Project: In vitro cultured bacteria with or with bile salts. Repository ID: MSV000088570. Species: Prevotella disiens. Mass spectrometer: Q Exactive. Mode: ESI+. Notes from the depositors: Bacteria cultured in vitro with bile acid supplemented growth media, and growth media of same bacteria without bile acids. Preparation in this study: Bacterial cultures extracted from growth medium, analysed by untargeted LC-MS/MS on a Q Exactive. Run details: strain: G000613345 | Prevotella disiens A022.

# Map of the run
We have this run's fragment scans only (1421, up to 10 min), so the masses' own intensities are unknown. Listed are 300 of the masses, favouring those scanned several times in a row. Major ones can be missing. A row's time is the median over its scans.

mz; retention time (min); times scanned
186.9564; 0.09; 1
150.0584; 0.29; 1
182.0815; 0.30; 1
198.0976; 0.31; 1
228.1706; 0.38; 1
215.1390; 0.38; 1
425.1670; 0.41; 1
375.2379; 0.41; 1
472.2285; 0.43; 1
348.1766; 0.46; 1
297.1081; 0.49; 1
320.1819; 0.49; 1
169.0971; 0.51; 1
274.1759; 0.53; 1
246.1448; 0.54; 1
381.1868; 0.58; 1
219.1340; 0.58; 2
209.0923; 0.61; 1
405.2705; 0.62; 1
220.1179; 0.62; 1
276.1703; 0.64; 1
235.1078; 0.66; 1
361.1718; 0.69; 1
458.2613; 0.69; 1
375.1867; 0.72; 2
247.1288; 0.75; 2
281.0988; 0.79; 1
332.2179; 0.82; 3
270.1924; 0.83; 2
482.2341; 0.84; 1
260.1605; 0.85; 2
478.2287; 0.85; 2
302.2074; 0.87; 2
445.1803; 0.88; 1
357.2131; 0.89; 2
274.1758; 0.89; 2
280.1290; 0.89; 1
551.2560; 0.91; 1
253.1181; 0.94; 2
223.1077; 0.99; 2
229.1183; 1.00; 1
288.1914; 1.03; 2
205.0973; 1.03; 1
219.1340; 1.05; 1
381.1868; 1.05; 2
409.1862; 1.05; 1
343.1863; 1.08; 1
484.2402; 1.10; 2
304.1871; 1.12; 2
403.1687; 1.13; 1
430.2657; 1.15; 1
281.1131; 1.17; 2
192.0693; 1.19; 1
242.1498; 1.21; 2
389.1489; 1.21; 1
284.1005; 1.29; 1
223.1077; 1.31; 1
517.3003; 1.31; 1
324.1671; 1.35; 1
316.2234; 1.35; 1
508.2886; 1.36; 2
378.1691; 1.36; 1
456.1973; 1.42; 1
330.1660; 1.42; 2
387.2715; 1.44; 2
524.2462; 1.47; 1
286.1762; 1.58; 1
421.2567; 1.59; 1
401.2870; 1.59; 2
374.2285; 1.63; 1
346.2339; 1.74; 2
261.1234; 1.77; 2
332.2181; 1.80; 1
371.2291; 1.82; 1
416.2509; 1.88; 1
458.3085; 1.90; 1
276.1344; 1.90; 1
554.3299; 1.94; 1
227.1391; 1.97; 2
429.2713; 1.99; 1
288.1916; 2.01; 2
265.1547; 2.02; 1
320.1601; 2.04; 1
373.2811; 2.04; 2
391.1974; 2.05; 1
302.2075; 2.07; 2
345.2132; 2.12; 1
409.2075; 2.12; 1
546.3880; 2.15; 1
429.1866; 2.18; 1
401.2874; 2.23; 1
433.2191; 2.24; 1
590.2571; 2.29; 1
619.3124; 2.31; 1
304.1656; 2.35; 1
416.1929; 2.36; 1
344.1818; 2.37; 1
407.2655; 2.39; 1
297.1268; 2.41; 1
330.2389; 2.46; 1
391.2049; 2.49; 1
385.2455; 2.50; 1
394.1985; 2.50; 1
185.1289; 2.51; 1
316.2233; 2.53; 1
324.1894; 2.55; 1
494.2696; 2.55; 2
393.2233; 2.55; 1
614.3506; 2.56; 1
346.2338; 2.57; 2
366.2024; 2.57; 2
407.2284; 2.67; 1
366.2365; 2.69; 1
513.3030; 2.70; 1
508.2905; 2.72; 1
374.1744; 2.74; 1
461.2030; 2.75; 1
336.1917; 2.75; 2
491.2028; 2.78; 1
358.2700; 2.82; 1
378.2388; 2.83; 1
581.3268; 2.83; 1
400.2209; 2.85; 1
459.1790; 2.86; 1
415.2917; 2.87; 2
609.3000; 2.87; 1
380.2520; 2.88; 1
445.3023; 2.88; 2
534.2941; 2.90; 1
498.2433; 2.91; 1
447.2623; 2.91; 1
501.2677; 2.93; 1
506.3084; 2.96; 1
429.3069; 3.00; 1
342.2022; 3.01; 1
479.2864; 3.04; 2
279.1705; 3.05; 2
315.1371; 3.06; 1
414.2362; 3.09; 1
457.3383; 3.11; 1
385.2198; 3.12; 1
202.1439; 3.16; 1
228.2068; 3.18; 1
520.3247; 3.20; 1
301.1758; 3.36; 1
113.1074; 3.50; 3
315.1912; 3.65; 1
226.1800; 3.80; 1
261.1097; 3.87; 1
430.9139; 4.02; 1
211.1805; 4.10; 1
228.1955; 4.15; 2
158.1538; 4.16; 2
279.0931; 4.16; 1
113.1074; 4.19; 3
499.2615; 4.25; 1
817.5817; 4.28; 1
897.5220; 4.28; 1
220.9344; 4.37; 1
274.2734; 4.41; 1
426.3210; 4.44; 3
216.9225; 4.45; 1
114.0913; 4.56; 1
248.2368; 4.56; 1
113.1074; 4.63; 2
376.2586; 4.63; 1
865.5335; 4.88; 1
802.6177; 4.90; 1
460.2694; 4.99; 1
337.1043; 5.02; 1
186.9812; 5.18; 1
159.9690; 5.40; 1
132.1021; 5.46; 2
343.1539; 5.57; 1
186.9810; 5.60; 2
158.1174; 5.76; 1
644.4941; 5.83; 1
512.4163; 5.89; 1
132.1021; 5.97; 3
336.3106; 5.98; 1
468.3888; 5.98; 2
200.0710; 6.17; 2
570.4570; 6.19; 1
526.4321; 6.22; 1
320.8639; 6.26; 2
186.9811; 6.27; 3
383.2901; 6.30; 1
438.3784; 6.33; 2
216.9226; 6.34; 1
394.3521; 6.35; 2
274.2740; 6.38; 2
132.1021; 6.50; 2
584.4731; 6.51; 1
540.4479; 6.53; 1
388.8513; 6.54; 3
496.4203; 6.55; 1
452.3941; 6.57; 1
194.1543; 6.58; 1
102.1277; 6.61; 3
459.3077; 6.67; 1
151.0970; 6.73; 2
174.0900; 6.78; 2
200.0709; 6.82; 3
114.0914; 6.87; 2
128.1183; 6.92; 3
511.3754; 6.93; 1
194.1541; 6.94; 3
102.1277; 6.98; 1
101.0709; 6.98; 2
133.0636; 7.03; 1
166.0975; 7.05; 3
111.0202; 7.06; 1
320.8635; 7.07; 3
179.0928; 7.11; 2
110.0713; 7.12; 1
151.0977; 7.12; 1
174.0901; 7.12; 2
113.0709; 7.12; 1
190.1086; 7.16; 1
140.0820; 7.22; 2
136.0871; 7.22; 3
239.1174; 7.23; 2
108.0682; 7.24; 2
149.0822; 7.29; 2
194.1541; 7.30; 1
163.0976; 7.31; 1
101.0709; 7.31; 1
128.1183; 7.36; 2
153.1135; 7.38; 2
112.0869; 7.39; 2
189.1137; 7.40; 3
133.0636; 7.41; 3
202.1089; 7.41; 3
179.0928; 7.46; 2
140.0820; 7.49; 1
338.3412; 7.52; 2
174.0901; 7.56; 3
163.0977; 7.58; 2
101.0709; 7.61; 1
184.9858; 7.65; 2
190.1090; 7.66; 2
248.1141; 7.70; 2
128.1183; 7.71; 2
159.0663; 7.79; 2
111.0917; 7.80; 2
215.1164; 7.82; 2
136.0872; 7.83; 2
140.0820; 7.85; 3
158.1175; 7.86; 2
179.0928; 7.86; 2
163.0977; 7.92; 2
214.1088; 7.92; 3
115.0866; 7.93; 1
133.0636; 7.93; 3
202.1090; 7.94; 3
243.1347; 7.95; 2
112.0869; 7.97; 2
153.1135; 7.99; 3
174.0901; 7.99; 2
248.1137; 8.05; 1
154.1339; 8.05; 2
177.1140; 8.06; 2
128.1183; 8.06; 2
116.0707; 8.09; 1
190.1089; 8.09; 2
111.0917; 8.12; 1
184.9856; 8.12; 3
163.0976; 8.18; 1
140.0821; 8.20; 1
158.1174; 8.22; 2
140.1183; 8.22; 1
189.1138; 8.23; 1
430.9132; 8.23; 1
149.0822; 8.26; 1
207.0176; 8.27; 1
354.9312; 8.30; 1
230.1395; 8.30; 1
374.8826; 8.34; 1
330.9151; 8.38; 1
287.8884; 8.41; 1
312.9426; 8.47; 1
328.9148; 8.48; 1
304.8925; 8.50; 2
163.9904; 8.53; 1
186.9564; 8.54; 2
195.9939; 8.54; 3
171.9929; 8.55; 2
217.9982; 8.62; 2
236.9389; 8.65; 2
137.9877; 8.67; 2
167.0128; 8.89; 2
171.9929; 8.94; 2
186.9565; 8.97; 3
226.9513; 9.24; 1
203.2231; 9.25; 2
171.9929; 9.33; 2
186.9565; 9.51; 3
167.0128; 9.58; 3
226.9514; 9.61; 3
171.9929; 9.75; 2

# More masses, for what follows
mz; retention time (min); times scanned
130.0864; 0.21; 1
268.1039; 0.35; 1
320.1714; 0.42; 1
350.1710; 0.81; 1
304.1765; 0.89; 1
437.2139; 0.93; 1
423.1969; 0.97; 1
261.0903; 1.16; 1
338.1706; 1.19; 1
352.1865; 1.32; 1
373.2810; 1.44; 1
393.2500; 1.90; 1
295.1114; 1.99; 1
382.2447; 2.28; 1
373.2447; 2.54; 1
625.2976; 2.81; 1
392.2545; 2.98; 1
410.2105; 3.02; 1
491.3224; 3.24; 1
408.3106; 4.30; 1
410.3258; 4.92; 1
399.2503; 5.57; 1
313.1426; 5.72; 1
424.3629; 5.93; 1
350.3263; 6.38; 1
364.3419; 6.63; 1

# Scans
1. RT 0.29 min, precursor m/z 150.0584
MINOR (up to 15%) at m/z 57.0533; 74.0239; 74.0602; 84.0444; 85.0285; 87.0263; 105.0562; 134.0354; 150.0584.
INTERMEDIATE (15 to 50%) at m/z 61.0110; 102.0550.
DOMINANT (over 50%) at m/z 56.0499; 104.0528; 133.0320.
[M+H]+, C5H11NO2S, CSCCC(N)C(=O)O, Methionine [level 2]. Compound class: Carboxylic acids and derivatives.
Annotated peaks:
- m/z 150.0584 precursor
- m/z 133.0320 C5H9O2S+ (loss of NH3)
- m/z 104.0528 C4H10NS+ (loss of CH2O2)
- m/z 102.0550 C4H8NO2+ (loss of CH4S)
- m/z 87.0263 C4H7S+ (loss of CH5NO2)
- m/z 85.0285 C4H5O2+
- m/z 84.0444 C4H6NO+
- m/z 74.0602 C3H8NO+ (loss of C2H4OS)
- m/z 74.0239 C2H4NO2+ (loss of C3H8S)
- m/z 61.0110 C2H5S+ (loss of C3H7NO2)
- m/z 56.0499 C3H6N+ (loss of C2H6O2S)

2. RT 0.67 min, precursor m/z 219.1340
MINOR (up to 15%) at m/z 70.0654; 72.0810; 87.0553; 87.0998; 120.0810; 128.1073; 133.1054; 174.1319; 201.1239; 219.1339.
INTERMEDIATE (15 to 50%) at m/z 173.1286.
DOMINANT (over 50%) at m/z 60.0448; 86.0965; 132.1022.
Putatively Serylleucine (C9H18N2O4, [M+H]+): CC(C)CC(NC(=O)C(N)CO)C(=O)O No standard was run, so an isomer is possible.
Annotated peaks:
- m/z 219.1339 precursor
- m/z 201.1239 C9H17N2O3+ (loss of H2O)
- m/z 173.1286 C8H17N2O2+ (loss of CH2O2)
- m/z 132.1022 C6H14NO2+ (loss of C3H5NO2)
- m/z 128.1073 C7H14NO+ (loss of C2H5NO3)
- m/z 87.0553 C3H7N2O+
- m/z 86.0965 C5H12N+
- m/z 72.0810 C4H10N+
- m/z 70.0654 C4H8N+
- m/z 60.0448 C2H6NO+

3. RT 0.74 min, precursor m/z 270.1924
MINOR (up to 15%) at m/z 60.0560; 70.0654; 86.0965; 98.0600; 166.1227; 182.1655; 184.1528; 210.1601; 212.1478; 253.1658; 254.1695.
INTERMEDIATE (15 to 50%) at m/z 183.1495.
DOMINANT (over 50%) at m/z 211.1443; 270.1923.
Tentatively cyclo(L-Leu-Arg), CC(C)CC1NC(=O)C(CCCNC(=N)N)NC1=O or a related isomer (C12H23N5O2, [M+H]+). Likely class: Carboxylic acids and derivatives.
Annotated peaks:
- m/z 270.1923 precursor
- m/z 253.1658 C12H21N4O2+ (loss of NH3)
- m/z 211.1443 C11H19N2O2+ (loss of CH5N3)
- m/z 183.1495 C10H19N2O+ (loss of C2H5N3O)
- m/z 98.0600 C5H8NO+
- m/z 86.0965 C5H12N+
- m/z 70.0654 C4H8N+
Structure candidates for C12H23N5O2 [M+H]+, most likely first:
- cyclo(L-Leu-Arg), CC(C)CC1NC(=O)C(CCCNC(=N)N)NC1=O, p=36%
- CCC(C)C1NC(=O)C(CCCNC(=N)N)NC1=O (in silico), p=8%
- none of these, p=56%

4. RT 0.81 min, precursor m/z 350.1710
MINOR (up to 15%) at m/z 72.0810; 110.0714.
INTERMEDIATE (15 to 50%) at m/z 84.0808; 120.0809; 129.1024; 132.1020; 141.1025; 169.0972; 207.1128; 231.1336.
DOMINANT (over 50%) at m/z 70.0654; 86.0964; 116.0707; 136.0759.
Tentatively Ala-Tyr-Pro, CC(N)C(=O)NC(Cc1ccc(O)cc1)C(=O)N1CCCC1C(=O)O or a related isomer (C17H23N3O5, [M+H]+).
Annotated peaks:
- m/z 231.1336 C10H19N2O4+
- m/z 207.1128 C11H15N2O2+
- m/z 169.0972 C8H13N2O2+
- m/z 141.1025 C7H13N2O+
- m/z 136.0759 C8H10NO+
- m/z 132.1020 C6H14NO2+
- m/z 129.1024 C6H13N2O+
- m/z 120.0809 C8H10N+
- m/z 116.0707 C5H10NO2+
- m/z 110.0714 C5H8N3+
- m/z 86.0964 C5H12N+
- m/z 84.0808 C5H10N+
- m/z 72.0810 C4H10N+
- m/z 70.0654 C4H8N+
Structure candidates for C17H23N3O5 [M+H]+, most likely first:
- Ala-Tyr-Pro, CC(N)C(=O)NC(Cc1ccc(O)cc1)C(=O)N1CCCC1C(=O)O, p=11%
- Tyr-Ala-Pro, CC(NC(=O)C(N)Cc1ccc(O)cc1)C(=O)N1CCCC1C(=O)O, p=9%
- none of these, p=80%

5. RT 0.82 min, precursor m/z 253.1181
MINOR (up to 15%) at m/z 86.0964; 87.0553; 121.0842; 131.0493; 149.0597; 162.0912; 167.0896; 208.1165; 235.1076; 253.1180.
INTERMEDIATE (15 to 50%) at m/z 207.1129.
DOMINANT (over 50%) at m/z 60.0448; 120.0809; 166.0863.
[M+H]+, C12H16N2O4, OC(=O)C(Cc1ccccc1)NC(=O)C(N)CO, Ser-phe [level 2]. (Carboxylic acids and derivatives).
Annotated peaks:
- m/z 253.1180 precursor
- m/z 235.1076 C12H15N2O3+ (loss of H2O)
- m/z 207.1129 C11H15N2O2+ (loss of CH2O2)
- m/z 166.0863 C9H12NO2+ from *NC(Cc1ccccc1)C(=O)O
- m/z 162.0912 C10H12NO+ (loss of C2H5NO3)
- m/z 149.0597 C9H9O2+ from *C(Cc1ccccc1)C(=O)O
- m/z 131.0493 C9H7O+
- m/z 120.0809 C8H10N+ phenylalanine immonium
- m/z 87.0553 C3H7N2O+
- m/z 86.0964 C5H12N+
- m/z 60.0448 C2H6NO+

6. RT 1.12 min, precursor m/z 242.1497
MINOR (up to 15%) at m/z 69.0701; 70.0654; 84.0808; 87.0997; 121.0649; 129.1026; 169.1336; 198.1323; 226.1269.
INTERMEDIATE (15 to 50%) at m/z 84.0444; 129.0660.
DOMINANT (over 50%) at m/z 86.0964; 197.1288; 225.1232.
Tentatively CC(C)CC1NC(=O)C(CCC(N)=O)NC1=O or a related isomer (C11H19N3O3, [M+H]+). Likely class: Carboxylic acids and derivatives.
Annotated peaks:
- m/z 225.1232 C11H17N2O3+ (loss of NH3)
- m/z 197.1288 C10H17N2O2+ (loss of CH3NO)
- m/z 169.1336 C9H17N2O+ (loss of C2H3NO2)
- m/z 129.0660 C5H9N2O2+
- m/z 121.0649 C8H9O+
- m/z 86.0964 C5H12N+
- m/z 84.0808 C5H10N+
- m/z 84.0444 C4H6NO+
- m/z 70.0654 C4H8N+
- m/z 69.0701 C5H9+

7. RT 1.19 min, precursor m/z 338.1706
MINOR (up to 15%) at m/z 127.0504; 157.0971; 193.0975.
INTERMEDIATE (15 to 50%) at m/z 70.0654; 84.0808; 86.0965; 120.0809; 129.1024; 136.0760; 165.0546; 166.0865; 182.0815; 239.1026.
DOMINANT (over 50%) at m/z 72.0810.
Tentatively Val-Gly-Tyr, CC(C)C(N)C(=O)NCC(=O)NC(Cc1ccc(O)cc1)C(=O)O or a related isomer (C16H23N3O5, [M+H]+).
Annotated peaks:
- m/z 239.1026 C11H15N2O4+ (loss of C5H9NO)
- m/z 193.0975 C10H13N2O2+
- m/z 182.0815 C9H12NO3+
- m/z 166.0865 C9H12NO2+
- m/z 165.0546 C9H9O3+
- m/z 157.0971 C7H13N2O2+
- m/z 136.0760 C8H10NO+
- m/z 129.1024 C6H13N2O+
- m/z 127.0504 C5H7N2O2+
- m/z 120.0809 C8H10N+
- m/z 86.0965 C5H12N+
- m/z 84.0808 C5H10N+
- m/z 72.0810 C4H10N+
- m/z 70.0654 C4H8N+
Structure candidates for C16H23N3O5 [M+H]+, most likely first:
- Val-Gly-Tyr, CC(C)C(N)C(=O)NCC(=O)NC(Cc1ccc(O)cc1)C(=O)O, p=34%
- Gly-Val-Tyr, CC(C)C(NC(=O)CN)C(=O)NC(Cc1ccc(O)cc1)C(=O)O, p=8%
- none of these, p=58%

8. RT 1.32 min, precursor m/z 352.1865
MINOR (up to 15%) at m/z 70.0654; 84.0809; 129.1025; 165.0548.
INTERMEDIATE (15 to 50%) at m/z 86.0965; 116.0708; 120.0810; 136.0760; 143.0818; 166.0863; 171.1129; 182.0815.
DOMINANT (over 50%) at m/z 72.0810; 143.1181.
Tentatively Ala-Val-Tyr, CC(N)C(=O)NC(C(=O)NC(Cc1ccc(O)cc1)C(=O)O)C(C)C or a related isomer (C17H25N3O5, [M+H]+). Likely class: Polypeptides.
Annotated peaks:
- m/z 182.0815 C9H12NO3+
- m/z 171.1129 C8H15N2O2+
- m/z 166.0863 C9H12NO2+
- m/z 165.0548 C9H9O3+
- m/z 143.1181 C7H15N2O+
- m/z 143.0818 C6H11N2O2+
- m/z 136.0760 C8H10NO+
- m/z 129.1025 C6H13N2O+
- m/z 120.0810 C8H10N+
- m/z 116.0708 C5H10NO2+
- m/z 86.0965 C5H12N+
- m/z 84.0809 C5H10N+
- m/z 72.0810 C4H10N+
- m/z 70.0654 C4H8N+

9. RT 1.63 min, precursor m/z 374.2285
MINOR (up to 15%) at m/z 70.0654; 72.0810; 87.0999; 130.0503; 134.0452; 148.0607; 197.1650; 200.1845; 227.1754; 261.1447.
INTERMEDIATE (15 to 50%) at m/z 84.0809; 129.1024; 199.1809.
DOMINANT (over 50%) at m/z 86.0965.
Tentatively Ile-Ile-Glu, CCC(C)C(N)C(=O)NC(C(=O)NC(CCC(=O)O)C(=O)O)C(C)CC or a related isomer (C17H31N3O6, [M+H]+).
Annotated peaks:
- m/z 261.1447 C11H21N2O5+
- m/z 227.1754 C12H23N2O2+
- m/z 199.1809 C11H23N2O+
- m/z 148.0607 C5H10NO4+
- m/z 129.1024 C6H13N2O+
- m/z 86.0965 C5H12N+
- m/z 84.0809 C5H10N+
- m/z 72.0810 C4H10N+
Structure candidates for C17H31N3O6 [M+H]+, most likely first:
- Ile-Ile-Glu, CCC(C)C(N)C(=O)NC(C(=O)NC(CCC(=O)O)C(=O)O)C(C)CC, p=16%
- Leu-Leu-Glu, CC(C)CC(N)C(=O)NC(CC(C)C)C(=O)NC(CCC(=O)O)C(=O)O, p=10%
- Ile-Leu-Glu, CCC(C)C(N)C(=O)NC(CC(C)C)C(=O)NC(CCC(=O)O)C(=O)O, p=7%
- Leu-Ile-Glu, CCC(C)C(NC(=O)C(N)CC(C)C)C(=O)NC(CCC(=O)O)C(=O)O, p=5%
- none of these, p=62%

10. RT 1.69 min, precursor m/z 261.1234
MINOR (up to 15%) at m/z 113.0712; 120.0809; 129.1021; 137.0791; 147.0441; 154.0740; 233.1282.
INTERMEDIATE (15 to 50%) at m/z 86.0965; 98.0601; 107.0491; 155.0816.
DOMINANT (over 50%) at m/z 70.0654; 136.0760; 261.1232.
C14H16N2O3, seen as [M+H]+. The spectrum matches cyclo(tyrosyl-prolyl), O=C1C(Cc2ccc(O)cc2)N=C(O)C2CCCN12 (MSI level 2). Class: Organic acids and derivatives / Carboxylic acids and derivatives.
Annotated peaks:
- m/z 261.1232 precursor
- m/z 233.1282 C13H17N2O2+ (loss of CO)
- m/z 155.0816 C7H11N2O2+ from *C1N=C(O)C2CCCN2C1=O
- m/z 147.0441 C9H7O2+
- m/z 136.0760 C8H10NO+ tyrosine immonium
- m/z 113.0712 C5H9N2O+
- m/z 107.0491 C7H7O+ hydroxybenzyl
- m/z 98.0601 C5H8NO+
- m/z 70.0654 C4H8N+ pyrrolinium (proline/pyrrolidine immonium)

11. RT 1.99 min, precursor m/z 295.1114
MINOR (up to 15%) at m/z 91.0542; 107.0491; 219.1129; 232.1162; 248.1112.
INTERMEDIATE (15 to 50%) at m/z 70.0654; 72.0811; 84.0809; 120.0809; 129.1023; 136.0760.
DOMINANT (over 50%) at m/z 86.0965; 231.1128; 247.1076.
Tentatively CSCCC1NC(=O)C(Cc2ccc(O)cc2)NC1=O or a related isomer (C14H18N2O3S, [M+H]+).
Annotated peaks:
- m/z 247.1076 C13H15N2O3+ (loss of CH4S)
- m/z 231.1128 C13H15N2O2+ (loss of CH4OS)
- m/z 219.1129 C12H15N2O2+ (loss of C2H4OS)
- m/z 136.0760 C8H10NO+
- m/z 129.1023 C6H13N2O+
- m/z 120.0809 C8H10N+
- m/z 107.0491 C7H7O+
- m/z 91.0542 C7H7+
- m/z 86.0965 C5H12N+
- m/z 84.0809 C5H10N+
- m/z 72.0811 C4H10N+
- m/z 70.0654 C4H8N+

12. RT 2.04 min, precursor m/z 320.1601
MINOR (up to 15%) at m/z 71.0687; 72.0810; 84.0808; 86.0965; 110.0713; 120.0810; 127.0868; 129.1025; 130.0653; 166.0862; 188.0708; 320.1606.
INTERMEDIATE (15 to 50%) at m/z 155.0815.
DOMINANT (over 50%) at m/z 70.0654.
Tentatively Pro-Gly-Phe, O=C(CNC(=O)C1CCCN1)NC(Cc1ccccc1)C(=O)O or a related isomer (C16H21N3O4, [M+H]+).
Annotated peaks:
- m/z 320.1606 precursor
- m/z 188.0708 C11H10NO2+
- m/z 155.0815 C7H11N2O2+
- m/z 129.1025 C6H13N2O+
- m/z 127.0868 C6H11N2O+
- m/z 120.0810 C8H10N+
- m/z 86.0965 C5H12N+
- m/z 84.0808 C5H10N+
- m/z 72.0810 C4H10N+
- m/z 70.0654 C4H8N+

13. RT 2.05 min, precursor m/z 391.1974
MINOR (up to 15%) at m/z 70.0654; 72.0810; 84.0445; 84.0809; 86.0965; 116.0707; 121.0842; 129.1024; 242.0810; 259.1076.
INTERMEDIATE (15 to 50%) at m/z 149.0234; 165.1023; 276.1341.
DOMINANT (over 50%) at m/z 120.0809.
Tentatively Phe-Gln-Pro, NC(=O)CCC(NC(=O)C(N)Cc1ccccc1)C(=O)N1CCCC1C(=O)O or a related isomer (C19H26N4O5, [M+H]+). Likely class: Carboxylic acids and derivatives.
Annotated peaks:
- m/z 276.1341 C14H18N3O3+
- m/z 259.1076 C14H15N2O3+
- m/z 242.0810 C14H12NO3+
- m/z 165.1023 C9H13N2O+
- m/z 149.0234 C8H5O3+
- m/z 129.1024 C6H13N2O+
- m/z 120.0809 C8H10N+
- m/z 116.0707 C5H10NO2+
- m/z 86.0965 C5H12N+
- m/z 84.0809 C5H10N+
- m/z 72.0810 C4H10N+
- m/z 70.0654 C4H8N+

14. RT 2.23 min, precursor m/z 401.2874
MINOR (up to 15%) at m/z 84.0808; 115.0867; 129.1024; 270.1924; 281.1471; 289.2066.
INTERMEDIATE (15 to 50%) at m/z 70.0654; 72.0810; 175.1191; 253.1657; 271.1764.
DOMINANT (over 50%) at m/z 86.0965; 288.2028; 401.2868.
Tentatively Ile-Arg-Leu, CCC(C)C(N)C(=O)NC(CCCN=C(N)N)C(=O)NC(CC(C)C)C(=O)O or a related isomer (C18H36N6O4, [M+H]+). Likely class: Polypeptides.
Annotated peaks:
- m/z 401.2868 precursor
- m/z 288.2028 C12H26N5O3+
- m/z 271.1764 C12H23N4O3+
- m/z 270.1924 C12H24N5O2+
- m/z 253.1657 C12H21N4O2+
- m/z 175.1191 C6H15N4O2+
- m/z 129.1024 C6H13N2O+
- m/z 115.0867 C5H11N2O+
- m/z 86.0965 C5H12N+
- m/z 84.0808 C5H10N+
- m/z 72.0810 C4H10N+
- m/z 70.0654 C4H8N+

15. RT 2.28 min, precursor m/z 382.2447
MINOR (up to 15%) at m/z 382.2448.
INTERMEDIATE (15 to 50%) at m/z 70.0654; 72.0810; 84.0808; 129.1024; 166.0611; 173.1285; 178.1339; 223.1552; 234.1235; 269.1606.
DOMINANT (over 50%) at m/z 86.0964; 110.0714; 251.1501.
Tentatively CCC(C)C(N)C(=O)NC(Cc1cnc[nH]1)C(=O)NC(CC(C)C)C(=O)O or a related isomer (C18H31N5O4, [M+H]+). Likely class: Polypeptides.
Annotated peaks:
- m/z 382.2448 precursor
- m/z 269.1606 C12H21N4O3+
- m/z 251.1501 C12H19N4O2+
- m/z 234.1235 C12H16N3O2+
- m/z 223.1552 C11H19N4O+
- m/z 178.1339 C10H16N3+
- m/z 173.1285 C8H17N2O2+
- m/z 166.0611 C7H8N3O2+
- m/z 129.1024 C6H13N2O+
- m/z 110.0714 C5H8N3+
- m/z 86.0964 C5H12N+
- m/z 84.0808 C5H10N+
- m/z 72.0810 C4H10N+
- m/z 70.0654 C4H8N+

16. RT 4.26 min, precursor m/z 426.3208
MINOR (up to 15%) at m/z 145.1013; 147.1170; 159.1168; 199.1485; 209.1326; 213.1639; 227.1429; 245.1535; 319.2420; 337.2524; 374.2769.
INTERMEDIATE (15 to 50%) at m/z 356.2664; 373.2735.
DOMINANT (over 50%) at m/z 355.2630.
Level 2: cholic acid | C24H40O5 | [M+NH4]+ | CC(CCC(=O)O)C1CCC2C3C(O)CC4CC(O)CCC4(C)C3CC(O)C12C.
Annotated peaks:
- m/z 373.2735 C24H37O3+ (loss of 2 H2O + NH3)
- m/z 355.2630 C24H35O2+
- m/z 337.2524 C24H33O+
- m/z 227.1429 C16H19O+
- m/z 213.1639 C16H21+
- m/z 209.1326 C16H17+
- m/z 199.1485 C15H19+
- m/z 159.1168 C12H15+
- m/z 147.1170 C11H15+
- m/z 145.1013 C11H13+

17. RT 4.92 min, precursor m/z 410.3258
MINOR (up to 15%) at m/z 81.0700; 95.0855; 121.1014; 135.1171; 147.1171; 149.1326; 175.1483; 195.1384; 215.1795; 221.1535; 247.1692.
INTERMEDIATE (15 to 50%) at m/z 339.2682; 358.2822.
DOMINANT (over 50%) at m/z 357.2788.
Putatively Deoxycholic acid (C24H40O4, [M+NH4]+): CC(CCC(=O)O)C1CCC2C3CCC4CC(O)CCC4(C)C3CC(O)C12C Ambiguous: ChenoDeoxyCholic acid (CC(CCC(=O)O)C1CCC2C3C(O)CC4CC(O)CCC4(C)C3CCC12C) fits too. (Steroids and steroid derivatives).
Annotated peaks:
- m/z 357.2788 C24H37O2+ (loss of 2 H2O + NH3)
- m/z 339.2682 C24H35O+
- m/z 221.1535 C14H21O2+
- m/z 215.1795 C16H23+
- m/z 195.1384 C12H19O2+
- m/z 175.1483 C13H19+
- m/z 149.1326 C11H17+
- m/z 147.1171 C11H15+
- m/z 135.1171 C10H15+
- m/z 121.1014 C9H13+
- m/z 95.0855 C7H11+
- m/z 81.0700 C6H9+

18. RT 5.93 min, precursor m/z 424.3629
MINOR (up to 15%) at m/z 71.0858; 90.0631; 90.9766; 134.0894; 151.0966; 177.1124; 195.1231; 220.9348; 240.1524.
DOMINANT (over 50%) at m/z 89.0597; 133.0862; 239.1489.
[M+NH4]+ of C22H46O6; probably Laureth-5, CCCCCCCCCCCCOCCOCCOCCOCCOCCO or a near isomer. Likely class: Organooxygen compounds.
Annotated peaks:
- m/z 239.1489 C10H23O6+
- m/z 195.1231 C8H19O5+
- m/z 151.0966 C6H15O4+
Structure candidates for C22H46O6 [M+NH4]+, most likely first:
- Laureth-5, CCCCCCCCCCCCOCCOCCOCCOCCOCCO, p=49%
- CCCCCCCCCCC(C)OCCOCCOCCOCCOCCO, p=17%
- CCCCCCCCCC(CC)OCCOCCOCCOCCOCCO, p=9%
- CCCCCCCC(CCCC)OCCOCCOCCOCCOCCO, p=4%
- none of these, p=21%

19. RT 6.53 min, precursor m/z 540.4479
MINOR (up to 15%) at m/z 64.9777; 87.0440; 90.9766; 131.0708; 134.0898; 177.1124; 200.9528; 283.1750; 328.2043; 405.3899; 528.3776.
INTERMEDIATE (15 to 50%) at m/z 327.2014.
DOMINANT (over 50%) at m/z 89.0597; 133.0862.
Tentatively CCCCCCCCCCCCCCOCCOCCOCCOCCOCCOCCOCCO or a related isomer (C28H58O8, [M+NH4]+). Likely class: Organooxygen compounds.
Annotated peaks:
- m/z 327.2014 C14H31O8+

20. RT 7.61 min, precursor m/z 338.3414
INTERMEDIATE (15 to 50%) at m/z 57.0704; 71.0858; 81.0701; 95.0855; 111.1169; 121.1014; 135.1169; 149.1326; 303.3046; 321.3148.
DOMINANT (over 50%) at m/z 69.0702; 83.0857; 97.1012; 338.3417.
[M+H]+ of FA 22:1 amide, C22H43NO; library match, given at the level the spectrum supports.
Annotated peaks:
- m/z 338.3417 precursor
- m/z 321.3148 C22H41O+ (loss of NH3)
- m/z 303.3046 C22H39+ (loss of H2O + NH3)
- m/z 149.1326 C11H17+
- m/z 135.1169 C10H15+
- m/z 121.1014 C9H13+
- m/z 111.1169 C8H15+
- m/z 97.1012 C7H13+
- m/z 95.0855 C7H11+
- m/z 83.0857 C6H11+
- m/z 81.0701 C6H9+
- m/z 71.0858 C5H11+
- m/z 69.0702 C5H9+
- m/z 57.0704 C4H9+

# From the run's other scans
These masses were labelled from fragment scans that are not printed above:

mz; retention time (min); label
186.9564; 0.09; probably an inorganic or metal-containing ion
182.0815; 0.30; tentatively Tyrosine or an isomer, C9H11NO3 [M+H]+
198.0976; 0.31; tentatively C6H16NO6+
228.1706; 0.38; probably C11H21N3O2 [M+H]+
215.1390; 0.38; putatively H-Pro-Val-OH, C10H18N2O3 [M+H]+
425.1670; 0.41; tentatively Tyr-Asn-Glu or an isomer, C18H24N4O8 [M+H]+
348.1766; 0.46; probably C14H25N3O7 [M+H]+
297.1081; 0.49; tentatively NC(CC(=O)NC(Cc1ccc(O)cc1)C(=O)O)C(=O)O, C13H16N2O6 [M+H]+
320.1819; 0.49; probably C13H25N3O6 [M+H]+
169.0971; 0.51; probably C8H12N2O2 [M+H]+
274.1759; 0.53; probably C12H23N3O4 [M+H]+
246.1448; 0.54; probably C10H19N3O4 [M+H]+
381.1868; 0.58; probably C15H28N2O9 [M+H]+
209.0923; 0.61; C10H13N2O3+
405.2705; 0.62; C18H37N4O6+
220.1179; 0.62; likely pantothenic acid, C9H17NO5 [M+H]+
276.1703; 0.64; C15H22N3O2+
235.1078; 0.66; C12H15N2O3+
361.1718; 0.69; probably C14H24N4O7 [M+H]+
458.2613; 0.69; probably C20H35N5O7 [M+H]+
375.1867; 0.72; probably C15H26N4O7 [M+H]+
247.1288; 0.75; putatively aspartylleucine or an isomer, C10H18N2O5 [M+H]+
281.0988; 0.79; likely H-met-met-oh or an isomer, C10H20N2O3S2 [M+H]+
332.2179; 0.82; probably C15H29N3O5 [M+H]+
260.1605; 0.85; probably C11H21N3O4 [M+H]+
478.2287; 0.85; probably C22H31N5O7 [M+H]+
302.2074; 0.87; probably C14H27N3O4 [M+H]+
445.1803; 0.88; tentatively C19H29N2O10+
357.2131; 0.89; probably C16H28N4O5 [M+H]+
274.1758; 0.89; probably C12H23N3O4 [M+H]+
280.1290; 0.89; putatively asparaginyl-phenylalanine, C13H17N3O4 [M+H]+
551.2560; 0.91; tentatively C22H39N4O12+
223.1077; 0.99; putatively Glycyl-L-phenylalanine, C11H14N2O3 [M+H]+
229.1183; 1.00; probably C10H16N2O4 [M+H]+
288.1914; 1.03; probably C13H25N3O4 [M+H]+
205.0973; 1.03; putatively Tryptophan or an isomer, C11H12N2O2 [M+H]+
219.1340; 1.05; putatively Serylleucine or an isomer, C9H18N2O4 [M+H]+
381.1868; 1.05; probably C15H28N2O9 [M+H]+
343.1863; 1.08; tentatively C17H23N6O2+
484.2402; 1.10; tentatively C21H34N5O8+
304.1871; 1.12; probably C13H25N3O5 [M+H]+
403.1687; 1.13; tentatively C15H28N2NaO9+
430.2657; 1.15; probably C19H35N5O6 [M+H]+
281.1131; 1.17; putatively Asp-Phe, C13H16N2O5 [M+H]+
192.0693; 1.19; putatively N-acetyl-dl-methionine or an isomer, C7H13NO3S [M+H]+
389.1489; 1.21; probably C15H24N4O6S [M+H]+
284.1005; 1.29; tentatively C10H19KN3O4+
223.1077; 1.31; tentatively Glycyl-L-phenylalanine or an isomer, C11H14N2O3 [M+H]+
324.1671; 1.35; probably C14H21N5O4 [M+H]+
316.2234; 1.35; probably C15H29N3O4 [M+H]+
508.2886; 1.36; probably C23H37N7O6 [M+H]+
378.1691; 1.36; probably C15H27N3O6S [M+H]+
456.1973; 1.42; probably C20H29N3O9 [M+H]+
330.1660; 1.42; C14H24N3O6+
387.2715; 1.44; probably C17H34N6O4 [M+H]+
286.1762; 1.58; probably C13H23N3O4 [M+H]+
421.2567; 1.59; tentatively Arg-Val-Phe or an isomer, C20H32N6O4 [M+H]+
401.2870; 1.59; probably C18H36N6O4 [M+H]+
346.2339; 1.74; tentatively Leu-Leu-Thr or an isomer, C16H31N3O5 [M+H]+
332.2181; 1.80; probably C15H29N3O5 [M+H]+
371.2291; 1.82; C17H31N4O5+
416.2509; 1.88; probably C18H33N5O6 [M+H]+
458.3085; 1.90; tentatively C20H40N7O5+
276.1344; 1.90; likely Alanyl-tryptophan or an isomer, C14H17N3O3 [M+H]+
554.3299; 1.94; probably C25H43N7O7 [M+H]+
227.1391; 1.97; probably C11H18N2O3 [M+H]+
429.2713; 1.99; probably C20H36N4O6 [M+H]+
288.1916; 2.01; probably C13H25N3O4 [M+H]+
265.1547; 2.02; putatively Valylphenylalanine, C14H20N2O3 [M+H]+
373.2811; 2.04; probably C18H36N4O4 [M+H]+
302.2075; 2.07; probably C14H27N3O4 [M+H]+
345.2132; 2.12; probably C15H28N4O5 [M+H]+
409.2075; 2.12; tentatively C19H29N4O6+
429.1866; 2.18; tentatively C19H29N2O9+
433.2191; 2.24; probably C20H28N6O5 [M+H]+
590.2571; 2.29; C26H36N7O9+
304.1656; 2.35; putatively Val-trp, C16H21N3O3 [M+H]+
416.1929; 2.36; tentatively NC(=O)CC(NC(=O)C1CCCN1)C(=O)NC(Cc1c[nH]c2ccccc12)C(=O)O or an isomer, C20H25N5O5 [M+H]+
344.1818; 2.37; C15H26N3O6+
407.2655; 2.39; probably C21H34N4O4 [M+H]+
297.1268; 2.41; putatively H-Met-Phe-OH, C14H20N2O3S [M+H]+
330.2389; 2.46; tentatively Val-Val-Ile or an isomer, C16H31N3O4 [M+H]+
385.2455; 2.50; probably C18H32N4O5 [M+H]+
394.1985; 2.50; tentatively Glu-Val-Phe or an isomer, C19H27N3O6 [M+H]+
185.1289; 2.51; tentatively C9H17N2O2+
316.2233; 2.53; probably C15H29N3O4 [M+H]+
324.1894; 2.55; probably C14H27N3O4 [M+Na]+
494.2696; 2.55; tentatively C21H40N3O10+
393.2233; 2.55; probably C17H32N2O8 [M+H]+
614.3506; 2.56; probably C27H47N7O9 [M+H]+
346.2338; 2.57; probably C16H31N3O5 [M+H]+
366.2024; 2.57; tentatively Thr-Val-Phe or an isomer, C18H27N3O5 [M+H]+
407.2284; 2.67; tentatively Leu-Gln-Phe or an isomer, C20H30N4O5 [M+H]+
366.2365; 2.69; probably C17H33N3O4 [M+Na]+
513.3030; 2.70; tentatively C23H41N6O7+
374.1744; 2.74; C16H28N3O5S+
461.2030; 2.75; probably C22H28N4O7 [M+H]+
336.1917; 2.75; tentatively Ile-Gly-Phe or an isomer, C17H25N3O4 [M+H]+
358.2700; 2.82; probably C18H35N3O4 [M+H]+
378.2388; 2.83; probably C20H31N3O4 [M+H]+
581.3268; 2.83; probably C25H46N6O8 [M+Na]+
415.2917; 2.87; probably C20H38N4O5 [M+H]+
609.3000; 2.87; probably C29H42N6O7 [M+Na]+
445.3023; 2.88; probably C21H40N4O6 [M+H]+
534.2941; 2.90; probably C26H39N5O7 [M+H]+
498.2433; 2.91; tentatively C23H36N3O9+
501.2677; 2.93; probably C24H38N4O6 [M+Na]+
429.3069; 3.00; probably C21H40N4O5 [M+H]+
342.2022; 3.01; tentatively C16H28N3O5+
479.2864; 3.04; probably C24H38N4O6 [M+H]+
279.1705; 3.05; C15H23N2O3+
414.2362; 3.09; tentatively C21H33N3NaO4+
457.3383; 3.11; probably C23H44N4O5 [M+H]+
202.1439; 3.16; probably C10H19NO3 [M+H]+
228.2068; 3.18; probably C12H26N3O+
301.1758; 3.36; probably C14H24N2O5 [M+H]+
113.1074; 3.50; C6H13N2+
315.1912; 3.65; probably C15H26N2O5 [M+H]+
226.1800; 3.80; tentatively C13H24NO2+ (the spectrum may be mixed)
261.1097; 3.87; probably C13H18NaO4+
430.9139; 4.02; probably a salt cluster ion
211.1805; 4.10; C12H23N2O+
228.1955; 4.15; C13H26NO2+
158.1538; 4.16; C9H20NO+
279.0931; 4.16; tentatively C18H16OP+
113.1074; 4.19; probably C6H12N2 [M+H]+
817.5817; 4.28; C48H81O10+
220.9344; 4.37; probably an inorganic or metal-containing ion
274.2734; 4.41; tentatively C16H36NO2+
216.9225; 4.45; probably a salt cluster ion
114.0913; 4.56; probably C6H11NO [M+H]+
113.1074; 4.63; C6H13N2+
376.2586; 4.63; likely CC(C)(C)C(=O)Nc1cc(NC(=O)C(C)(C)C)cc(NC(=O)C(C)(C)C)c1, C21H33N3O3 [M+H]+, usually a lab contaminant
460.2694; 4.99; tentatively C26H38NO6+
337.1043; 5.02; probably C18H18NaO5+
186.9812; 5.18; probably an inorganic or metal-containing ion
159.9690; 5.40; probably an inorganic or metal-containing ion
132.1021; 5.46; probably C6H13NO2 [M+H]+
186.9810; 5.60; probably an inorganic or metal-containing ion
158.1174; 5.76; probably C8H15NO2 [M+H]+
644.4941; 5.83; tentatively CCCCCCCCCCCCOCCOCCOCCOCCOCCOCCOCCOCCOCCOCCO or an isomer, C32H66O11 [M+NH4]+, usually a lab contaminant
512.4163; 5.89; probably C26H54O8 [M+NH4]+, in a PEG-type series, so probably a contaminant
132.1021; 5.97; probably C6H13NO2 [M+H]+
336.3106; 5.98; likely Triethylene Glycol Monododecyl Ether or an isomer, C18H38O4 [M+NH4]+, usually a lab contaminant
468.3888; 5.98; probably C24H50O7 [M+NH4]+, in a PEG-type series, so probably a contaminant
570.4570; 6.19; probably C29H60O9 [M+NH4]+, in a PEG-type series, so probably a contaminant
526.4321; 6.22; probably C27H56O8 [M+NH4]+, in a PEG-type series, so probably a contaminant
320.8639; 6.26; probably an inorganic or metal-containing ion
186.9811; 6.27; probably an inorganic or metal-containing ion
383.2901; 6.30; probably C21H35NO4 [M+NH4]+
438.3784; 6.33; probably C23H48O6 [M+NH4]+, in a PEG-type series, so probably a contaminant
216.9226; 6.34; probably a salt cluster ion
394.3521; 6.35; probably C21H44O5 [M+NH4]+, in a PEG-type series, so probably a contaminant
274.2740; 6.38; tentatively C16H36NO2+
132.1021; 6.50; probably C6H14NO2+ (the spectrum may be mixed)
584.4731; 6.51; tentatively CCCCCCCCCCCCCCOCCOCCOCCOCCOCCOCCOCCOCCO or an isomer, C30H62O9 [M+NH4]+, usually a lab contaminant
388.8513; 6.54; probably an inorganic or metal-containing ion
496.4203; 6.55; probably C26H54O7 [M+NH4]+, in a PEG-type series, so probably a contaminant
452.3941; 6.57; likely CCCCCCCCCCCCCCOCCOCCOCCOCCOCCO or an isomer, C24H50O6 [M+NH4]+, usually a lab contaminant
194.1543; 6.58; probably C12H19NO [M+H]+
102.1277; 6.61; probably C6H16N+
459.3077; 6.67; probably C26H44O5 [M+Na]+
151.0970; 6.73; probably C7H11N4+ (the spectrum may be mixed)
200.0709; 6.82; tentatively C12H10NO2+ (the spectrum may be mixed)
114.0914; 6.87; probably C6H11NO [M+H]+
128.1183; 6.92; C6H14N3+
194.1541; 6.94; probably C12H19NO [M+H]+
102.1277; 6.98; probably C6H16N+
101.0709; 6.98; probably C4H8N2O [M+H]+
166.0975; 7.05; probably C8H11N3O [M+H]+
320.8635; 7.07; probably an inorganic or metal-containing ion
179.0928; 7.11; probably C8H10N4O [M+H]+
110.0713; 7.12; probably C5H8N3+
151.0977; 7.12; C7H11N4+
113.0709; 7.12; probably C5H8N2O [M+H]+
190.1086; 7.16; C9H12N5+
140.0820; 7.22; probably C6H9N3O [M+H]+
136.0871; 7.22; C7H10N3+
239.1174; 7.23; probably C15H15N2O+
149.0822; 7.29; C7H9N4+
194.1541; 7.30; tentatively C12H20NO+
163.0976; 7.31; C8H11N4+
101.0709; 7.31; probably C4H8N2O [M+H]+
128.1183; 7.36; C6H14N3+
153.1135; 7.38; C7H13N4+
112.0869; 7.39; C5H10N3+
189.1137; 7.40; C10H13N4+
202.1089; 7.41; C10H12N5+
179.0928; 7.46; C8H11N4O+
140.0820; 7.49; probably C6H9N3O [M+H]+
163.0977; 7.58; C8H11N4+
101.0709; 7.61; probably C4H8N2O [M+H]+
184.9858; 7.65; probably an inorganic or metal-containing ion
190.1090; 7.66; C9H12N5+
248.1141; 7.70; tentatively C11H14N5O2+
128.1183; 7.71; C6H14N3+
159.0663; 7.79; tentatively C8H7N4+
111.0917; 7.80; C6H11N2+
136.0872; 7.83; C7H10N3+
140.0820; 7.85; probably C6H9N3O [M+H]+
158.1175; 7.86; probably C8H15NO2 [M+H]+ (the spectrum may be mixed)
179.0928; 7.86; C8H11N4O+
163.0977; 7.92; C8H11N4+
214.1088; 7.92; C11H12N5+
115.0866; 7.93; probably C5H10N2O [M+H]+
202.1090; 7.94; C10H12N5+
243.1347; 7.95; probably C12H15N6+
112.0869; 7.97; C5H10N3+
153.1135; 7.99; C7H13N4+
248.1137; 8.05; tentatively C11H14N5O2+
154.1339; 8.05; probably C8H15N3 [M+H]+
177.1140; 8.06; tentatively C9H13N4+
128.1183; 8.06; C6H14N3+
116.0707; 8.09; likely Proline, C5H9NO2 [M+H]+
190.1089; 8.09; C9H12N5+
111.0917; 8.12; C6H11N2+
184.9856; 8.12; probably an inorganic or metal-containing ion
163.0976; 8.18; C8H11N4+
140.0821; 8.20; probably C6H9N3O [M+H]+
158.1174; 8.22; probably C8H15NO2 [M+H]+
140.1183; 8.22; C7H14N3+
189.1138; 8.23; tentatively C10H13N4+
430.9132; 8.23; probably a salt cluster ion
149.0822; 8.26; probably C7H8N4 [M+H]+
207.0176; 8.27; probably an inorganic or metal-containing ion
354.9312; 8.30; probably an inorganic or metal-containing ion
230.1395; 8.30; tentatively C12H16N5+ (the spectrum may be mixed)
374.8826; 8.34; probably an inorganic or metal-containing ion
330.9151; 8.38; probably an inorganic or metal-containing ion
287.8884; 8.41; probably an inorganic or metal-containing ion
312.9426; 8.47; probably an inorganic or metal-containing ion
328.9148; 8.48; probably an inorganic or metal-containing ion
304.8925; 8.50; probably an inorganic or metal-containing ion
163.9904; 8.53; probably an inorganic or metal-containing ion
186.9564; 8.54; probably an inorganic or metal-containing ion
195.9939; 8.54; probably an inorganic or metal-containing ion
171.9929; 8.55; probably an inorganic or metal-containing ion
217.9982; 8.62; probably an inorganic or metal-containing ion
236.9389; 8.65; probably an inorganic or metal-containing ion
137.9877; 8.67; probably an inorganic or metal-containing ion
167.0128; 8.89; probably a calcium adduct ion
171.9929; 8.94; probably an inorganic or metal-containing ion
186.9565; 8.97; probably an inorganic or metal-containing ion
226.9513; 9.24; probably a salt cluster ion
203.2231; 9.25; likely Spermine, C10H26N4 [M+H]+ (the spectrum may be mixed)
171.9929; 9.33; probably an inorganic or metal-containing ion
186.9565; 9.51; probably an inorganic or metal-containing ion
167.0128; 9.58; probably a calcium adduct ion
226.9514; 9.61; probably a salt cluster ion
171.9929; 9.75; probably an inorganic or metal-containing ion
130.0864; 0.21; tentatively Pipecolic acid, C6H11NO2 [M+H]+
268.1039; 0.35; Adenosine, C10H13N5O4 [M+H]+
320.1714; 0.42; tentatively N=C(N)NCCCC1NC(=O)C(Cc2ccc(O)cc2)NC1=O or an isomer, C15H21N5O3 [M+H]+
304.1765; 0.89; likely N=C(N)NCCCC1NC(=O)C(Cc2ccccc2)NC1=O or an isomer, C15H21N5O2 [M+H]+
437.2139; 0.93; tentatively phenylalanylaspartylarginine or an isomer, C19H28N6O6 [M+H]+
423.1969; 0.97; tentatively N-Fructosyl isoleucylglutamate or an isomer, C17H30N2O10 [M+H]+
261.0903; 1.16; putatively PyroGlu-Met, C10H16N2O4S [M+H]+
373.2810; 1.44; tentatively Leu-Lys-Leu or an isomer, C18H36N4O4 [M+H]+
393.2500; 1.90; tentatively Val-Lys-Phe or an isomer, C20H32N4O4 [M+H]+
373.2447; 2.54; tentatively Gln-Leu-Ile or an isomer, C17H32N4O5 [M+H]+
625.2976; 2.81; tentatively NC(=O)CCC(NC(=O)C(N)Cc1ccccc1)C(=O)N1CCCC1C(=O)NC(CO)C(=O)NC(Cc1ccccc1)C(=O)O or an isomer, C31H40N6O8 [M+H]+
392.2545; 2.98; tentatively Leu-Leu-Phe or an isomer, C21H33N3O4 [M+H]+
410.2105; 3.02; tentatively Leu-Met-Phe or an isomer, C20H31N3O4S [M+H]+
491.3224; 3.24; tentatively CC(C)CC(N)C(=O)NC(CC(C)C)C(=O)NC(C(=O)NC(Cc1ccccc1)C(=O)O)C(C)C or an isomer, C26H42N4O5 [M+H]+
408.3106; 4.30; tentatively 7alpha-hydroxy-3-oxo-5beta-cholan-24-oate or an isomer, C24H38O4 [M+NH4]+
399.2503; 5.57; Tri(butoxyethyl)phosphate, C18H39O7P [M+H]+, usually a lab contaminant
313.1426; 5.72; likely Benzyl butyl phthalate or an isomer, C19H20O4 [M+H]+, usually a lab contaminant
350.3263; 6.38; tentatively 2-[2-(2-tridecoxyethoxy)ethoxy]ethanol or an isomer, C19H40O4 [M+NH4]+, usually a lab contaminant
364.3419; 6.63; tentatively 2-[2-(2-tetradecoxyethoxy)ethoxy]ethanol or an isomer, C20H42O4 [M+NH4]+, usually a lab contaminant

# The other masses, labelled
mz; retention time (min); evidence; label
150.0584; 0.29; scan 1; putatively Methionine, C5H11NO2S [M+H]+
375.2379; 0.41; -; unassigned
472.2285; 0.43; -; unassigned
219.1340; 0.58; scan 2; putatively Serylleucine or an isomer, C9H18N2O4 [M+H]+
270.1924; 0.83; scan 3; tentatively cyclo(L-Leu-Arg) or an isomer, C12H23N5O2 [M+H]+
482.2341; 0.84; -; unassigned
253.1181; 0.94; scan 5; putatively Ser-phe, C12H16N2O4 [M+H]+
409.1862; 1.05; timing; probably [2M+H]+ of the molecule that gives 205.0973 (putatively Tryptophan or an isomer)
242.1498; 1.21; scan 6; tentatively CC(C)CC1NC(=O)C(CCC(N)=O)NC1=O or an isomer, C11H19N3O3 [M+H]+
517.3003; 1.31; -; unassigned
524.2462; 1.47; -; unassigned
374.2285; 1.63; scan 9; tentatively Ile-Ile-Glu or an isomer, C17H31N3O6 [M+H]+
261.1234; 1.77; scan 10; putatively cyclo(tyrosyl-prolyl), C14H16N2O3 [M+H]+
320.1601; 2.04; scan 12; tentatively Pro-Gly-Phe or an isomer, C16H21N3O4 [M+H]+
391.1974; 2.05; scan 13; tentatively Phe-Gln-Pro or an isomer, C19H26N4O5 [M+H]+
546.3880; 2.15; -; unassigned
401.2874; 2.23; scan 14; tentatively Ile-Arg-Leu or an isomer, C18H36N6O4 [M+H]+
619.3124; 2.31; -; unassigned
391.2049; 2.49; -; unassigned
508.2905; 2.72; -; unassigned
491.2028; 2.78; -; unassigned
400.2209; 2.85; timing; probably [M+Na]+ of the molecule that gives 378.2388 (C20H31N3O4)
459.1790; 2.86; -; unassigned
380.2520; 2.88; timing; probably [M+Na]+ of the molecule that gives 358.2700 (C18H35N3O4)
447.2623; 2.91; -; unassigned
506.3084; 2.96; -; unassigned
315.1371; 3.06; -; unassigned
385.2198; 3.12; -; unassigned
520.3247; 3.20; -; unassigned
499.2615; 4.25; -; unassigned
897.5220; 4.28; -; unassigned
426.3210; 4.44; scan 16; putatively cholic acid, C24H40O5 [M+NH4]+
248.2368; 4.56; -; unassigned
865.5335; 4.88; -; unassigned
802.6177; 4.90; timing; probably [2M+NH4]+ of the molecule that gives 410.3258 (putatively Deoxycholic acid or an isomer)
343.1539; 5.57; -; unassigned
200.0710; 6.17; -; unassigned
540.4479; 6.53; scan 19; tentatively CCCCCCCCCCCCCCOCCOCCOCCOCCOCCOCCOCCO or an isomer, C28H58O8 [M+NH4]+, usually a lab contaminant
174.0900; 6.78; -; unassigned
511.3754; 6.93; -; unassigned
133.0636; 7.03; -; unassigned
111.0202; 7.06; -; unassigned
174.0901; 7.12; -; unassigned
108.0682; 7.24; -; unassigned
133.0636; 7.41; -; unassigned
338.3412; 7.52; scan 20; putatively FA 22:1 amide, C22H43NO [M+H]+, usually a lab contaminant
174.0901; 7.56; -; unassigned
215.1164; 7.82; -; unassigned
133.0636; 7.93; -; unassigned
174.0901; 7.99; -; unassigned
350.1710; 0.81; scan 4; tentatively Ala-Tyr-Pro or an isomer, C17H23N3O5 [M+H]+
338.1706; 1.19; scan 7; tentatively Val-Gly-Tyr or an isomer, C16H23N3O5 [M+H]+
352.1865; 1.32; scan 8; tentatively Ala-Val-Tyr or an isomer, C17H25N3O5 [M+H]+
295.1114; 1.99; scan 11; tentatively CSCCC1NC(=O)C(Cc2ccc(O)cc2)NC1=O or an isomer, C14H18N2O3S [M+H]+
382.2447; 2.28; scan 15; tentatively CCC(C)C(N)C(=O)NC(Cc1cnc[nH]1)C(=O)NC(CC(C)C)C(=O)O or an isomer, C18H31N5O4 [M+H]+
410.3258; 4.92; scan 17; putatively Deoxycholic acid or an isomer, C24H40O4 [M+NH4]+
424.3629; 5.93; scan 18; likely Laureth-5 or an isomer, C22H46O6 [M+NH4]+, usually a lab contaminant

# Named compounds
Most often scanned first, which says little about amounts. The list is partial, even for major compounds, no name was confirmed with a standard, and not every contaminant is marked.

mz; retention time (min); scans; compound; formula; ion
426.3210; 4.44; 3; putatively cholic acid; C24H40O5; [M+NH4]+
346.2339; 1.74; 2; tentatively Leu-Leu-Thr or an isomer; C16H31N3O5; [M+H]+
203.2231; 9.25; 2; likely Spermine (the spectrum may be mixed); C10H26N4; [M+H]+
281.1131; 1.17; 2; putatively Asp-Phe; C13H16N2O5; [M+H]+
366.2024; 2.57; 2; tentatively Thr-Val-Phe or an isomer; C18H27N3O5; [M+H]+
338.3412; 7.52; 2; putatively FA 22:1 amide, usually a lab contaminant; C22H43NO; [M+H]+
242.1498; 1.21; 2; tentatively CC(C)CC1NC(=O)C(CCC(N)=O)NC1=O or an isomer; C11H19N3O3; [M+H]+
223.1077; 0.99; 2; putatively Glycyl-L-phenylalanine; C11H14N2O3; [M+H]+
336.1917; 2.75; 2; tentatively Ile-Gly-Phe or an isomer; C17H25N3O4; [M+H]+
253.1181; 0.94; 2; putatively Ser-phe; C12H16N2O4; [M+H]+
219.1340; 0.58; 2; putatively Serylleucine or an isomer; C9H18N2O4; [M+H]+
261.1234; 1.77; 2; putatively cyclo(tyrosyl-prolyl); C14H16N2O3; [M+H]+
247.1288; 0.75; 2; putatively aspartylleucine or an isomer; C10H18N2O5; [M+H]+
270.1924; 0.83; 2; tentatively cyclo(L-Leu-Arg) or an isomer; C12H23N5O2; [M+H]+
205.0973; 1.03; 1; putatively Tryptophan or an isomer; C11H12N2O2; [M+H]+
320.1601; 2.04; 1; tentatively Pro-Gly-Phe or an isomer; C16H21N3O4; [M+H]+
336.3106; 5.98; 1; likely Triethylene Glycol Monododecyl Ether or an isomer, usually a lab contaminant; C18H38O4; [M+NH4]+
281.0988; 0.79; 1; likely H-met-met-oh or an isomer; C10H20N2O3S2; [M+H]+
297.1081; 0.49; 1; tentatively NC(CC(=O)NC(Cc1ccc(O)cc1)C(=O)O)C(=O)O; C13H16N2O6; [M+H]+
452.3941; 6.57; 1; likely CCCCCCCCCCCCCCOCCOCCOCCOCCOCCO or an isomer, usually a lab contaminant; C24H50O6; [M+NH4]+
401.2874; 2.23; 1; tentatively Ile-Arg-Leu or an isomer; C18H36N6O4; [M+H]+
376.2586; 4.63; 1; likely CC(C)(C)C(=O)Nc1cc(NC(=O)C(C)(C)C)cc(NC(=O)C(C)(C)C)c1, usually a lab contaminant; C21H33N3O3; [M+H]+
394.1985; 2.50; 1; tentatively Glu-Val-Phe or an isomer; C19H27N3O6; [M+H]+
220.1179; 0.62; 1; likely pantothenic acid; C9H17NO5; [M+H]+
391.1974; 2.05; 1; tentatively Phe-Gln-Pro or an isomer; C19H26N4O5; [M+H]+
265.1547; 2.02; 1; putatively Valylphenylalanine; C14H20N2O3; [M+H]+
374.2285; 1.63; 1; tentatively Ile-Ile-Glu or an isomer; C17H31N3O6; [M+H]+
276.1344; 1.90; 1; likely Alanyl-tryptophan or an isomer; C14H17N3O3; [M+H]+
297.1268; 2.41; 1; putatively H-Met-Phe-OH; C14H20N2O3S; [M+H]+
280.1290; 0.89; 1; putatively asparaginyl-phenylalanine; C13H17N3O4; [M+H]+
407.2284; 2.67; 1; tentatively Leu-Gln-Phe or an isomer; C20H30N4O5; [M+H]+
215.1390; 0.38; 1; putatively H-Pro-Val-OH; C10H18N2O3; [M+H]+
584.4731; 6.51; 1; tentatively CCCCCCCCCCCCCCOCCOCCOCCOCCOCCOCCOCCOCCO or an isomer, usually a lab contaminant; C30H62O9; [M+NH4]+
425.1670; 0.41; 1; tentatively Tyr-Asn-Glu or an isomer; C18H24N4O8; [M+H]+
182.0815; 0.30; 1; tentatively Tyrosine or an isomer; C9H11NO3; [M+H]+
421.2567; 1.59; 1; tentatively Arg-Val-Phe or an isomer; C20H32N6O4; [M+H]+
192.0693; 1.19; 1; putatively N-acetyl-dl-methionine or an isomer; C7H13NO3S; [M+H]+
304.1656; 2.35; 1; putatively Val-trp; C16H21N3O3; [M+H]+
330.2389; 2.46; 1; tentatively Val-Val-Ile or an isomer; C16H31N3O4; [M+H]+
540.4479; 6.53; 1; tentatively CCCCCCCCCCCCCCOCCOCCOCCOCCOCCOCCOCCO or an isomer, usually a lab contaminant; C28H58O8; [M+NH4]+
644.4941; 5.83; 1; tentatively CCCCCCCCCCCCOCCOCCOCCOCCOCCOCCOCCOCCOCCOCCO or an isomer, usually a lab contaminant; C32H66O11; [M+NH4]+
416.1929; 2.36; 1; tentatively NC(=O)CC(NC(=O)C1CCCN1)C(=O)NC(Cc1c[nH]c2ccccc12)C(=O)O or an isomer; C20H25N5O5; [M+H]+
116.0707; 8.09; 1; likely Proline; C5H9NO2; [M+H]+
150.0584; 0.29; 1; putatively Methionine; C5H11NO2S; [M+H]+
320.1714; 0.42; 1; tentatively N=C(N)NCCCC1NC(=O)C(Cc2ccc(O)cc2)NC1=O or an isomer; C15H21N5O3; [M+H]+
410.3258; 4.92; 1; putatively Deoxycholic acid or an isomer; C24H40O4; [M+NH4]+
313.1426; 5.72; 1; likely Benzyl butyl phthalate or an isomer, usually a lab contaminant; C19H20O4; [M+H]+
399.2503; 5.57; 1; Tri(butoxyethyl)phosphate, usually a lab contaminant; C18H39O7P; [M+H]+
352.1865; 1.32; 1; tentatively Ala-Val-Tyr or an isomer; C17H25N3O5; [M+H]+
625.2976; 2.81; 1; tentatively NC(=O)CCC(NC(=O)C(N)Cc1ccccc1)C(=O)N1CCCC1C(=O)NC(CO)C(=O)NC(Cc1ccccc1)C(=O)O or an isomer; C31H40N6O8; [M+H]+
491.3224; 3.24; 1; tentatively CC(C)CC(N)C(=O)NC(CC(C)C)C(=O)NC(C(=O)NC(Cc1ccccc1)C(=O)O)C(C)C or an isomer; C26H42N4O5; [M+H]+
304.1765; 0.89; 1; likely N=C(N)NCCCC1NC(=O)C(Cc2ccccc2)NC1=O or an isomer; C15H21N5O2; [M+H]+
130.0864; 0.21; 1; tentatively Pipecolic acid; C6H11NO2; [M+H]+
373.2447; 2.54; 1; tentatively Gln-Leu-Ile or an isomer; C17H32N4O5; [M+H]+
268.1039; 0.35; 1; Adenosine; C10H13N5O4; [M+H]+
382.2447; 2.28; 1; tentatively CCC(C)C(N)C(=O)NC(Cc1cnc[nH]1)C(=O)NC(CC(C)C)C(=O)O or an isomer; C18H31N5O4; [M+H]+
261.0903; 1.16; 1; putatively PyroGlu-Met; C10H16N2O4S; [M+H]+
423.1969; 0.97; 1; tentatively N-Fructosyl isoleucylglutamate or an isomer; C17H30N2O10; [M+H]+
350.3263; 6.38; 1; tentatively 2-[2-(2-tridecoxyethoxy)ethoxy]ethanol or an isomer, usually a lab contaminant; C19H40O4; [M+NH4]+
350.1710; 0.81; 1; tentatively Ala-Tyr-Pro or an isomer; C17H23N3O5; [M+H]+
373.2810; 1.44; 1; tentatively Leu-Lys-Leu or an isomer; C18H36N4O4; [M+H]+
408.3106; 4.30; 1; tentatively 7alpha-hydroxy-3-oxo-5beta-cholan-24-oate or an isomer; C24H38O4; [M+NH4]+
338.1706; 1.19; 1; tentatively Val-Gly-Tyr or an isomer; C16H23N3O5; [M+H]+
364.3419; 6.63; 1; tentatively 2-[2-(2-tetradecoxyethoxy)ethoxy]ethanol or an isomer, usually a lab contaminant; C20H42O4; [M+NH4]+
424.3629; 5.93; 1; likely Laureth-5 or an isomer, usually a lab contaminant; C22H46O6; [M+NH4]+
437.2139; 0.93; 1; tentatively phenylalanylaspartylarginine or an isomer; C19H28N6O6; [M+H]+
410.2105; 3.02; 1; tentatively Leu-Met-Phe or an isomer; C20H31N3O4S; [M+H]+
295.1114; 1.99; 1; tentatively CSCCC1NC(=O)C(Cc2ccc(O)cc2)NC1=O or an isomer; C14H18N2O3S; [M+H]+
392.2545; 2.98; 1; tentatively Leu-Leu-Phe or an isomer; C21H33N3O4; [M+H]+
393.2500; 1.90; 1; tentatively Val-Lys-Phe or an isomer; C20H32N4O4; [M+H]+